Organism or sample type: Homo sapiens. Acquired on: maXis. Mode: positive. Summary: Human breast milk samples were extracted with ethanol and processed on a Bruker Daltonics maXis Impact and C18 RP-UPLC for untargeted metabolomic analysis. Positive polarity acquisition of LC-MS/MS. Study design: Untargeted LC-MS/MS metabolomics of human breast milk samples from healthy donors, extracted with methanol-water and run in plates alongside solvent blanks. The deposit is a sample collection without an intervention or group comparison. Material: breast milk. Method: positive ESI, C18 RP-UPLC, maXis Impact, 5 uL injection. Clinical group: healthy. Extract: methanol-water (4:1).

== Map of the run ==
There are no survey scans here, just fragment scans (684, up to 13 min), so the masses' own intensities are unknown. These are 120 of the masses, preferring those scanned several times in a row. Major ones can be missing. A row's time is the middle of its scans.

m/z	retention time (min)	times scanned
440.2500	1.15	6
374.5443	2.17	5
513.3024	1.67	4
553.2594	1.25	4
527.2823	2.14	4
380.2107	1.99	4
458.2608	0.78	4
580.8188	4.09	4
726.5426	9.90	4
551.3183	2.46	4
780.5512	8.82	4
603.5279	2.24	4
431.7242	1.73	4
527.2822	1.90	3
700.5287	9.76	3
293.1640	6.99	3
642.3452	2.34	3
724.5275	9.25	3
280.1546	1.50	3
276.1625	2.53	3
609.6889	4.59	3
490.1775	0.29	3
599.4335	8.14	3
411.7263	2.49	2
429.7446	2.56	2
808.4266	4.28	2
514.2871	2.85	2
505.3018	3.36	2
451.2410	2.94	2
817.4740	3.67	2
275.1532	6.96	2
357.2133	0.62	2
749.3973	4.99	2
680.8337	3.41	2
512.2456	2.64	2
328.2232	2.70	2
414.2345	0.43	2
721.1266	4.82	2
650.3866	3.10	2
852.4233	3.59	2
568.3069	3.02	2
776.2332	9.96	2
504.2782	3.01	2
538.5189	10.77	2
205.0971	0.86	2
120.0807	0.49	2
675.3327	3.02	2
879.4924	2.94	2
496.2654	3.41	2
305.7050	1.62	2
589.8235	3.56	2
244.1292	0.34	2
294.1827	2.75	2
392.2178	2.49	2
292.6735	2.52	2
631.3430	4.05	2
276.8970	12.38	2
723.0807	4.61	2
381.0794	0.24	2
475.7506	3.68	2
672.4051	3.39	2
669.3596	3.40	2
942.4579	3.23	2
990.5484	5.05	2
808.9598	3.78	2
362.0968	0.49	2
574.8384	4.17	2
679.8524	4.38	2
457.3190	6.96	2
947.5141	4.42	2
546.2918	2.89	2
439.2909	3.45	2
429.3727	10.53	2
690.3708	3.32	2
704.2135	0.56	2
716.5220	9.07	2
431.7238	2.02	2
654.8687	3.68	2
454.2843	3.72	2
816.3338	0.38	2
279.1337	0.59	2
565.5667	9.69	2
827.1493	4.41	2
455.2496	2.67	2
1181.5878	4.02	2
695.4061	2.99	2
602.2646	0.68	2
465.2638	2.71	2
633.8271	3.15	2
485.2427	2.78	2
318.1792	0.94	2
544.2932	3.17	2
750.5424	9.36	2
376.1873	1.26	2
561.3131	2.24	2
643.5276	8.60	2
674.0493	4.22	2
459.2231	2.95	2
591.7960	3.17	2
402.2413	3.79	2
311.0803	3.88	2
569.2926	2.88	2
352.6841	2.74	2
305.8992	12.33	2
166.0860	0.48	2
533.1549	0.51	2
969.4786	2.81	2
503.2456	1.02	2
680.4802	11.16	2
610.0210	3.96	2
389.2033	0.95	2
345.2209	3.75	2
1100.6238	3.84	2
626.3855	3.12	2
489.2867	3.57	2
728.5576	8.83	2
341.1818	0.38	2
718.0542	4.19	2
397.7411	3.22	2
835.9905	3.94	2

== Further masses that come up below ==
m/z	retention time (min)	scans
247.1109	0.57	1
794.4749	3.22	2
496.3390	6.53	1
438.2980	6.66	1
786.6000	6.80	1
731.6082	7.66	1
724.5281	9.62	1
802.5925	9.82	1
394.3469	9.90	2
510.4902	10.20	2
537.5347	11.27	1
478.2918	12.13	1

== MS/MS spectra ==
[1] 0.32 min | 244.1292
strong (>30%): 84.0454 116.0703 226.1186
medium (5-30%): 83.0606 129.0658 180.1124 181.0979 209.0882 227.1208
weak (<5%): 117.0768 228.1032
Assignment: Tentatively glutaminylproline, NC(=O)CCC(N)C(=O)N1CCCC1C(=O)O or a related isomer (C10H17N3O4, [M+H]+). Likely class: Carboxylic acids and derivatives.
Peaks:
  181.0979 = C9H13N2O2+ loss of CH5NO2
  180.1124 = C9H14N3O+ loss of CH2O2 + H2O
  129.0658 = C5H9N2O2+
  116.0703 = C5H10NO2+
  83.0606 = C4H7N2+

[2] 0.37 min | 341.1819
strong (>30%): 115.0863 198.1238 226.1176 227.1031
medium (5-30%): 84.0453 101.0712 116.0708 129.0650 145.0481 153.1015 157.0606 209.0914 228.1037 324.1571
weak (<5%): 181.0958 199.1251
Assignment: [M+H]+ of C15H24N4O5; probably Pro-Gln-Pro, NC(=O)CCC(NC(=O)C1CCCN1)C(=O)N1CCCC1C(=O)O or a near isomer. Likely class: Polypeptides.
Peaks:
  324.1571 = C15H22N3O5+ loss of NH3
  227.1031 = C10H15N2O4+
  209.0914 = C10H13N2O3+
  198.1238 = C9H16N3O2+
  157.0606 = C6H9N2O3+
  153.1015 = C8H13N2O+
  129.0650 = C5H9N2O2+
  116.0708 = C5H10NO2+
  115.0863 = C5H11N2O+
  101.0712 = C4H9N2O+
  84.0453 = C4H6NO+

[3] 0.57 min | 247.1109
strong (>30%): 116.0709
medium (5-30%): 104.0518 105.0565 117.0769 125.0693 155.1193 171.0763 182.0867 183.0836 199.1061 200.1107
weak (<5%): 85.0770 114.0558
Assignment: [M+H]+ of C10H18N2O3S; probably Methionylproline, CSCCC(N)C(=O)N1CCCC1C(=O)O or a near isomer. Likely class: Carboxylic acids and derivatives.
Peaks:
  171.0763 = C7H11N2O3+ loss of C3H8S
  116.0709 = C5H10NO2+
  114.0558 = C5H8NO2+
  85.0770 = C4H9N2+

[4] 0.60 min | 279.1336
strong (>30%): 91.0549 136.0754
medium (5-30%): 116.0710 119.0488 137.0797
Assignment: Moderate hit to tyrosyl-proline, NC(Cc1ccc(O)cc1)C(=O)N1CCCC1C(=O)O; C14H18N2O4 as [M+H]+. The formula is firmer than the structure. Class: Carboxylic acids and derivatives.
Peaks:
  136.0754 = C8H10NO+
  119.0488 = C8H7O+
  116.0710 = C5H10NO2+
  91.0549 = C7H7+

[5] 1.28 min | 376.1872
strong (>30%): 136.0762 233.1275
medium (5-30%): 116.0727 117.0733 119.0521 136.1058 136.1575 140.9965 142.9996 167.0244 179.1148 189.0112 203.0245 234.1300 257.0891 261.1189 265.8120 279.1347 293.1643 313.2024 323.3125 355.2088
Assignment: Tentatively Pro-Tyr-Pro, O=C(NC(Cc1ccc(O)cc1)C(=O)N1CCCC1C(=O)O)C1CCCN1 or a related isomer (C19H25N3O5, [M+H]+). A better scan would help confirm this.
Peaks:
  279.1347 = C14H19N2O4+ loss of C5H7NO
  233.1275 = C13H17N2O2+
  136.0762 = C8H10NO+
Ranked candidates for C19H25N3O5 [M+H]+:
  0.31 Pro-Tyr-Pro, O=C(NC(Cc1ccc(O)cc1)C(=O)N1CCCC1C(=O)O)C1CCCN1
  0.13 Tyr-Pro-Pro, NC(Cc1ccc(O)cc1)C(=O)N1CCCC1C(=O)N1CCCC1C(=O)O
  0.56 something else

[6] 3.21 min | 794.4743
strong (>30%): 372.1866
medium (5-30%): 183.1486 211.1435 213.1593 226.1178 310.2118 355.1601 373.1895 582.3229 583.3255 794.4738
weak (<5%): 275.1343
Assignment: Tentatively CCC(C)C(NC(=O)C1CCCN1C(=O)C(CC(C)C)NC(=O)C(N)C(C)C)C(=O)N1CCCC1C(=O)NC(CCC(N)=O)C(=O)NC(CCC(N)=O)C(=O)O or a related isomer (C37H63N9O10, [M+H]+). Likely class: Polypeptides.
Peaks:
  794.4738 = C37H64N9O10+ precursor
  310.2118 = C16H28N3O3+
  275.1343 = C10H19N4O5+
  213.1593 = C11H21N2O2+
  211.1435 = C11H19N2O2+
  183.1486 = C10H19N2O+
Ranked candidates for C37H63N9O10 [M+H]+:
  0.28 CCC(C)C(NC(=O)C1CCCN1C(=O)C(CC(C)C)NC(=O)C(N)C(C)C)C(=O)N1CCCC1C(=O)NC(CCC(N)=O)C(=O)NC(CCC(N)=O)C(=O)O
  0.04 CCC(C)C(NC(=O)C(N)C(C)C)C(=O)N1CCCC1C(=O)NC(C(=O)N1CCCC1C(=O)NC(CCC(N)=O)C(=O)NC(CCC(N)=O)C(=O)O)C(C)CC (in silico)
  0.68 something else

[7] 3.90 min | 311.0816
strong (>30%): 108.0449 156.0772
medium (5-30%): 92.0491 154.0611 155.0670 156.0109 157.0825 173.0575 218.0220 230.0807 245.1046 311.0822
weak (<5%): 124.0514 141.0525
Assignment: Likely Sulfadimethoxine, COc1cc(NS(=O)(=O)c2ccc(N)cc2)nc(OC)n1 (C12H14N4O4S, [M+H]+). Likely class: Benzene and substituted derivatives.
Peaks:
  311.0822 = C12H15N4O4S+ precursor
  245.1046 = C12H13N4O2+ loss of H2O2S
  218.0220 = C6H8N3O4S+ (*S(=O)(=O)Nc1cc(OC)nc(OC)n1)
  173.0575 = C9H7N3O+•
  156.0772 = C6H10N3O2+ (*Nc1cc(OC)nc(OC)n1)
  156.0109 = C6H6NO2S+ (*S(=O)(=O)c1ccc(N)cc1)
  154.0611 = C6H8N3O2+ (*Nc1cc(OC)nc(OC)n1)
  124.0514 = C5H6N3O+
  108.0449 = C6H6NO+
  92.0491 = C6H6N+ (*c1ccc(N)cc1)
Ranked candidates for C12H14N4O4S [M+H]+:
  0.78 Sulfadimethoxine, COc1cc(NS(=O)(=O)c2ccc(N)cc2)nc(OC)n1
  0.09 sulphamoprine, COc1cc(OC)nc(NS(=O)(=O)c2ccc(N)cc2)n1
  0.05 Sulfadoxine, COc1ncnc(NS(=O)(=O)c2ccc(N)cc2)c1OC
  0.08 something else

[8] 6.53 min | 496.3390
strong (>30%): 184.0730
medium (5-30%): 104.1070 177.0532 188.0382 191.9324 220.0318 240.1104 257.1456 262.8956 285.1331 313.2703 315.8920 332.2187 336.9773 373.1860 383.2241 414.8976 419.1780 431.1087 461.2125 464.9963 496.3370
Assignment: Level 3: LPC 16:0 | C24H50NO7P | [M+H]+. The spectrum gives chain length, not branching or attachment site.
Peaks:
  496.3370 = C24H51NO7P+ precursor
  184.0730 = C5H15NO4P+
  104.1070 = C5H14NO+

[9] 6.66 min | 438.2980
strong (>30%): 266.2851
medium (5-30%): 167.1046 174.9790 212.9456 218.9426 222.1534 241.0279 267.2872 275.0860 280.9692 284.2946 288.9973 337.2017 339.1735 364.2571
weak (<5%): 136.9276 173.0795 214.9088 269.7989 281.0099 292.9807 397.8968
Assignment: Probably LPE O-16:1, C21H44NO6P, as [M+H]+.
Peaks:
  284.2946 = C18H38NO+
  266.2851 = C18H36N+

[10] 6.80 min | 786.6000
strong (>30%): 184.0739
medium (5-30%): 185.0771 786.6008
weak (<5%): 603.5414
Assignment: Lipid: PC 36:2 (C44H84NO8P, [M+H]+). Sum composition; the individual chains are not resolved.
Peaks:
  786.6008 = C44H85NO8P+ precursor
  184.0739 = C5H15NO4P+

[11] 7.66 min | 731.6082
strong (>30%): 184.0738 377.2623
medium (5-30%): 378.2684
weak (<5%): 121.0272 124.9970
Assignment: Fragments are those of a sphingomyelin. Mass fits SM 36:1;O2, C41H83N2O6P, as [M+H]+. Sum composition; the individual chains are not resolved.
Peaks:
  184.0738 = C5H15NO4P+

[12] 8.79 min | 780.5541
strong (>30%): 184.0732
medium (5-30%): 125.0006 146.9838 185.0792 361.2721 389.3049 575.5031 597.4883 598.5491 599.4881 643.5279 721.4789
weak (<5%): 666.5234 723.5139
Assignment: Probably PC 36:5, C44H78NO8P, as [M+H]+.
Peaks:
  721.4789 = C41H70O8P+ loss of C3H9N
  666.5234 = C39H73NO5P+
  643.5279 = C41H71O5+
  575.5031 = C37H67O4+
  389.3049 = C25H41O3+
  361.2721 = C23H37O3+
  184.0732 = C5H15NO4P+
  146.9838 = C4H4O4P+
  125.0006 = C2H6O4P+

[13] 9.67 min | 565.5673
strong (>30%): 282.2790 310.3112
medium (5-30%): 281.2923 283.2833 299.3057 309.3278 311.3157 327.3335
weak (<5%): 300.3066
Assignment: [M+H]+ of C36H72N2O2; probably N-[2-(hexadecanoylamino)ethyl]octadecanamide, CCCCCCCCCCCCCCCCCC(=O)NCCNC(=O)CCCCCCCCCCCCCCC or a near isomer. Likely class: Fatty Acyls. A better scan would help confirm this.
Peaks:
  310.3112 = C20H40NO+
  309.3278 = C20H41N2+
  299.3057 = C18H39N2O+
  282.2790 = C18H36NO+

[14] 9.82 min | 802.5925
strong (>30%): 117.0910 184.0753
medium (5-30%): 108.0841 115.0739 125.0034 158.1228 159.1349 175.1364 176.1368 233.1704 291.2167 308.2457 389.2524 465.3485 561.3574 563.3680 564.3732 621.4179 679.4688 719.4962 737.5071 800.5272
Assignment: Tentatively the lipid PC 36:2;O (C44H84NO9P, [M+H]+).
Peaks:
  563.3680 = C29H56O8P+
  561.3574 = C29H54O8P+
  465.3485 = C28H50O3P+
  291.2167 = C15H31O5+
  184.0753 = C12H10NO+
  175.1364 = C12H17N+•
  117.0910 = C6H13O2+

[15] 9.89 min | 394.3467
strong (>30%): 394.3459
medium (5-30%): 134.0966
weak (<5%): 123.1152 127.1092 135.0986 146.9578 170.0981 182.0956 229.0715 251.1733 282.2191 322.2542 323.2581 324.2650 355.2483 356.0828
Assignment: [M+H]+ of C28H43N; probably DODPA, CC(C)(C)CC(C)(C)c1ccc(Nc2ccc(C(C)(C)CC(C)(C)C)cc2)cc1 or a near isomer. Likely class: Benzene and substituted derivatives. A better scan would help confirm this.
Peaks:
  394.3459 = C28H44N+ precursor
  322.2542 = C23H32N+ loss of C5H12
  182.0956 = C13H12N+
  134.0966 = C9H12N+
Ranked candidates for C28H43N [M+H]+:
  0.43 DODPA, CC(C)(C)CC(C)(C)c1ccc(Nc2ccc(C(C)(C)CC(C)(C)C)cc2)cc1
  0.12 CCCCCC(C)(C)c1ccc(Nc2ccc(C(C)(C)CCCCC)cc2)cc1
  0.04 CCC(C)(C)C(C)(C)c1ccc(Nc2ccc(C(C)(C)C(C)(C)CC)cc2)cc1
  0.03 CCCC(C)C(C)(C)c1ccc(Nc2ccc(C(C)(C)C(C)CCC)cc2)cc1
  0.38 something else

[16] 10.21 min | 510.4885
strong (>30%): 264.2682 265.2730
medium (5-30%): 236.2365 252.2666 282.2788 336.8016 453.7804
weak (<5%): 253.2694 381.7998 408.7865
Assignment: Level 3: Cer 18:1;O2/14:0 | C32H63NO3 | [M+H]+.
Peaks:
  282.2788 = C18H36NO+
  264.2682 = C18H34N+
  236.2365 = C16H30N+

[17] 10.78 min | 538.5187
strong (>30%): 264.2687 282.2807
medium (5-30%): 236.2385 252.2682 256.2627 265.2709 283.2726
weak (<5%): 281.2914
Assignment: [M+H]+ of Cer 18:1;O2/16:0, C34H67NO3 (rule-based lipid annotation). Double-bond positions are not determined.
Peaks:
  282.2807 = C18H36NO+
  264.2687 = C18H34N+
  256.2627 = C16H34NO+
  252.2682 = C17H34N+
  236.2385 = C16H30N+

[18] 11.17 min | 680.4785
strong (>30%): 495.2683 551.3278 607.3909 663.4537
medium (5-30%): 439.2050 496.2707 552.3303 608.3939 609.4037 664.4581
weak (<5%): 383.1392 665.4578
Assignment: Likely Tris(2,4-di-tert-butylphenyl)phosphate, CC(C)(C)c1ccc(OP(=O)(Oc2ccc(C(C)(C)C)cc2C(C)(C)C)Oc2ccc(C(C)(C)C)cc2C(C)(C)C)c(C(C)(C)C)c1 (C42H63O4P, [M+NH4]+). Likely class: Organic phosphoric acids and derivatives.
Peaks:
  663.4537 = C42H64O4P+ loss of NH3
  609.4037 = C38H58O4P+ loss of C4H9N
  607.3909 = C38H56O4P+ loss of C4H11N
  551.3278 = C34H48O4P+
  495.2683 = C30H40O4P+
  439.2050 = C26H32O4P+
  383.1392 = C22H24O4P+
Ranked candidates for C42H63O4P [M+NH4]+:
  0.80 Tris(2,4-di-tert-butylphenyl)phosphate, CC(C)(C)c1ccc(OP(=O)(Oc2ccc(C(C)(C)C)cc2C(C)(C)C)Oc2ccc(C(C)(C)C)cc2C(C)(C)C)c(C(C)(C)C)c1
  0.20 something else

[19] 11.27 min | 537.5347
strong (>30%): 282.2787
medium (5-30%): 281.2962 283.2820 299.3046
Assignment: Tentatively N-[2-(hexadecanoylamino)ethyl]hexadecanamide, CCCCCCCCCCCCCCCC(=O)NCCNC(=O)CCCCCCCCCCCCCCC or a related isomer (C34H68N2O2, [M+H]+). A better scan would help confirm this.
Peaks:
  299.3046 = C18H39N2O+
  282.2787 = C18H36NO+
  281.2962 = C18H37N2+

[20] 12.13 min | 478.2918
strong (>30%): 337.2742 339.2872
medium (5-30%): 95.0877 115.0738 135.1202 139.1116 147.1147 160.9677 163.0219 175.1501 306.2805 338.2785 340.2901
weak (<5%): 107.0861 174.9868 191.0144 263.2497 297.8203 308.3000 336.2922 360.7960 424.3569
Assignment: Fragments are those of a lysophosphatidylethanolamine. Mass fits LPE 18:2, C23H44NO7P, as [M+H]+.
Peaks:
  337.2742 = C21H37O3+
  306.2805 = C20H36NO+
  139.1116 = C9H15O+
  107.0861 = C8H11+

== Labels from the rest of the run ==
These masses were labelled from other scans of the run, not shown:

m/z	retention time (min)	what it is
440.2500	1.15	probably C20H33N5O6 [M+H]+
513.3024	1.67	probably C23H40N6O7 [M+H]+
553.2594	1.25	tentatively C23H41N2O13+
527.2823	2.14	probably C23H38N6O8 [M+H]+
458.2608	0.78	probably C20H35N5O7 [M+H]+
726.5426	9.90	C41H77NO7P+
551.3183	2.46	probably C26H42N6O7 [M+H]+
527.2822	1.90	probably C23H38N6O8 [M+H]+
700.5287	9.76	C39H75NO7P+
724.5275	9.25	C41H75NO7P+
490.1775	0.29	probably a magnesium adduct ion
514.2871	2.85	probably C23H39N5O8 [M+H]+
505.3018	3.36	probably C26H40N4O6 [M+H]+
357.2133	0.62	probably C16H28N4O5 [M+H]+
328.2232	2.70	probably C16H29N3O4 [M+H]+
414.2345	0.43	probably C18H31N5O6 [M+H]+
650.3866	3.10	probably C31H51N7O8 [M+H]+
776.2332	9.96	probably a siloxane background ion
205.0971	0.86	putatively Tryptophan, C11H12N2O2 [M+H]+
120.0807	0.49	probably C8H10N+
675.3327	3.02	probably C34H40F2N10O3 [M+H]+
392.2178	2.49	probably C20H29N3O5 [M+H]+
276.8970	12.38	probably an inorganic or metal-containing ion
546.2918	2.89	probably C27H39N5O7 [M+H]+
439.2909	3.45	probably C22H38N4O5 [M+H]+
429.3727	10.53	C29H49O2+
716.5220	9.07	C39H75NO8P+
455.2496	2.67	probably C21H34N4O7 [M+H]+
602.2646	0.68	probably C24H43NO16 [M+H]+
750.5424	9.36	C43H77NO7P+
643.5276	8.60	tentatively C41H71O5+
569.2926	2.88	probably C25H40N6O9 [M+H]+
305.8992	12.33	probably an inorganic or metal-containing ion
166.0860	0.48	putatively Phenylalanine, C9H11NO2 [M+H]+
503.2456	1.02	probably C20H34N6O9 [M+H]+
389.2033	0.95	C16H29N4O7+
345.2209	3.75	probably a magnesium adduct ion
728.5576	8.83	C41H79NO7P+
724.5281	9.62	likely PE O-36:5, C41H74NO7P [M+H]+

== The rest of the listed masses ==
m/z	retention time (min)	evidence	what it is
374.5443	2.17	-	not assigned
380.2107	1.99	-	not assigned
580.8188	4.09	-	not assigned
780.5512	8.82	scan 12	likely PC 36:5, C44H78NO8P [M+H]+
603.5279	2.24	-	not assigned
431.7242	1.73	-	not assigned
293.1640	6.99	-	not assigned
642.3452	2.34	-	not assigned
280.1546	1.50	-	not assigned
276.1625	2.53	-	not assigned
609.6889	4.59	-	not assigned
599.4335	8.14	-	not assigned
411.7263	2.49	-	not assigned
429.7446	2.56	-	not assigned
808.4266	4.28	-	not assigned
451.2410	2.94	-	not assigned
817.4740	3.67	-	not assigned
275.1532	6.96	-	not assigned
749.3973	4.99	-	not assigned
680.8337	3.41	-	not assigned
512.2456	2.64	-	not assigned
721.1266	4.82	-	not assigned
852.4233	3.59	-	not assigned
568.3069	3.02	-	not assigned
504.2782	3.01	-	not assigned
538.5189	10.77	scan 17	Cer 18:1;O2/16:0, C34H67NO3 [M+H]+
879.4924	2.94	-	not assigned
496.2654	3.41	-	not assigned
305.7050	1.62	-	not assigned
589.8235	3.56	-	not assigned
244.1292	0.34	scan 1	tentatively glutaminylproline or an isomer, C10H17N3O4 [M+H]+
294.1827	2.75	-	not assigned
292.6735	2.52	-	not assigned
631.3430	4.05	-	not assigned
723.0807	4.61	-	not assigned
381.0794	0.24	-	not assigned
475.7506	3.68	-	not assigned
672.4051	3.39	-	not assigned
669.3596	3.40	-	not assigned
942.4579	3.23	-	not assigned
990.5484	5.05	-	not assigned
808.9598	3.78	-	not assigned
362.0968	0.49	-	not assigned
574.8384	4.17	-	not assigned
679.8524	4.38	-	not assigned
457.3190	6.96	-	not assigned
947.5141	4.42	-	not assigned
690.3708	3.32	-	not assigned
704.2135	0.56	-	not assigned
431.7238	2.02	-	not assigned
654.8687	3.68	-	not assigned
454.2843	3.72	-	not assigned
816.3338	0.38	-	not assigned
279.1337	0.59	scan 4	tentatively tyrosyl-proline or an isomer, C14H18N2O4 [M+H]+
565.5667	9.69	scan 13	likely N-[2-(hexadecanoylamino)ethyl]octadecanamide or an isomer, C36H72N2O2 [M+H]+, usually a lab contaminant
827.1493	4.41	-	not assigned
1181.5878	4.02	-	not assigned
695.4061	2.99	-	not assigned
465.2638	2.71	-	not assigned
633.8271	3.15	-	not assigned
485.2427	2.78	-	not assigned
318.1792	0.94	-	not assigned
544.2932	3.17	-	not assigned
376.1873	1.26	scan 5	tentatively Pro-Tyr-Pro or an isomer, C19H25N3O5 [M+H]+
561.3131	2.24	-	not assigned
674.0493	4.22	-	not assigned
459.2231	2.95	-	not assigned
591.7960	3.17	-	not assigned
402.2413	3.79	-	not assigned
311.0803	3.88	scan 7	likely Sulfadimethoxine, C12H14N4O4S [M+H]+, often an added standard
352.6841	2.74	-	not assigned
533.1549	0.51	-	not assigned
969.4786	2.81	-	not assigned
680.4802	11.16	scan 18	likely Tris(2,4-di-tert-butylphenyl)phosphate, C42H63O4P [M+NH4]+, usually a lab contaminant
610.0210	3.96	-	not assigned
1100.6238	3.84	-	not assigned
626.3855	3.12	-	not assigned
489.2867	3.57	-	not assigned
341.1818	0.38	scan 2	likely Pro-Gln-Pro or an isomer, C15H24N4O5 [M+H]+
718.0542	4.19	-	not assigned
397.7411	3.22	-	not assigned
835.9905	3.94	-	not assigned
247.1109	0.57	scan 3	likely Methionylproline or an isomer, C10H18N2O3S [M+H]+
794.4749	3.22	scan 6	tentatively CCC(C)C(NC(=O)C1CCCN1C(=O)C(CC(C)C)NC(=O)C(N)C(C)C)C(=O)N1CCCC1C(=O)NC(CCC(N)=O)C(=O)NC(CCC(N)=O)C(=O)O or an isomer, C37H63N9O10 [M+H]+
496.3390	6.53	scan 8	LPC 16:0, C24H50NO7P [M+H]+
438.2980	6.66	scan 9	likely LPE O-16:1, C21H44NO6P [M+H]+
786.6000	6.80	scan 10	PC 36:2, C44H84NO8P [M+H]+
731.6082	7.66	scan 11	SM 36:1;O2, C41H83N2O6P [M+H]+
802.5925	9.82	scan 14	tentatively PC 36:2;O, C44H84NO9P [M+H]+
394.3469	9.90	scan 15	likely DODPA or an isomer, C28H43N [M+H]+, usually a lab contaminant
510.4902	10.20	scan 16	Cer 18:1;O2/14:0, C32H63NO3 [M+H]+
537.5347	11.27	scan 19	tentatively N-[2-(hexadecanoylamino)ethyl]hexadecanamide or an isomer, C34H68N2O2 [M+H]+, usually a lab contaminant
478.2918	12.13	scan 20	LPE 18:2, C23H44NO7P [M+H]+

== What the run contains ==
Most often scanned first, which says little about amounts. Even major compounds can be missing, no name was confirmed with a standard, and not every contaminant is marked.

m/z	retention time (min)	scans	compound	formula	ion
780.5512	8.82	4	likely PC 36:5	C44H78NO8P	[M+H]+
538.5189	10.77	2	Cer 18:1;O2/16:0	C34H67NO3	[M+H]+
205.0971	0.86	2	putatively Tryptophan	C11H12N2O2	[M+H]+
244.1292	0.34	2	tentatively glutaminylproline or an isomer	C10H17N3O4	[M+H]+
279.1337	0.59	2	tentatively tyrosyl-proline or an isomer	C14H18N2O4	[M+H]+
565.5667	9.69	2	likely N-[2-(hexadecanoylamino)ethyl]octadecanamide or an isomer, usually a lab contaminant	C36H72N2O2	[M+H]+
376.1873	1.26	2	tentatively Pro-Tyr-Pro or an isomer	C19H25N3O5	[M+H]+
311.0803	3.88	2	likely Sulfadimethoxine, often an added standard	C12H14N4O4S	[M+H]+
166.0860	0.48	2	putatively Phenylalanine	C9H11NO2	[M+H]+
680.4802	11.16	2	likely Tris(2,4-di-tert-butylphenyl)phosphate, usually a lab contaminant	C42H63O4P	[M+NH4]+
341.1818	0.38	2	likely Pro-Gln-Pro or an isomer	C15H24N4O5	[M+H]+
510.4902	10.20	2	Cer 18:1;O2/14:0	C32H63NO3	[M+H]+
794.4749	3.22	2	tentatively CCC(C)C(NC(=O)C1CCCN1C(=O)C(CC(C)C)NC(=O)C(N)C(C)C)C(=O)N1CCCC1C(=O)NC(CCC(N)=O)C(=O)NC(CCC(N)=O)C(=O)O or an isomer	C37H63N9O10	[M+H]+
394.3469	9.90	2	likely DODPA or an isomer, usually a lab contaminant	C28H43N	[M+H]+
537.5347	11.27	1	tentatively N-[2-(hexadecanoylamino)ethyl]hexadecanamide or an isomer, usually a lab contaminant	C34H68N2O2	[M+H]+
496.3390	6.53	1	LPC 16:0	C24H50NO7P	[M+H]+
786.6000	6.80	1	PC 36:2	C44H84NO8P	[M+H]+
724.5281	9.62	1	likely PE O-36:5	C41H74NO7P	[M+H]+
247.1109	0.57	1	likely Methionylproline or an isomer	C10H18N2O3S	[M+H]+
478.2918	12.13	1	LPE 18:2	C23H44NO7P	[M+H]+
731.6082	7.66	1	SM 36:1;O2	C41H83N2O6P	[M+H]+
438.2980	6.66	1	likely LPE O-16:1	C21H44NO6P	[M+H]+
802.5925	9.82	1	tentatively PC 36:2;O	C44H84NO9P	[M+H]+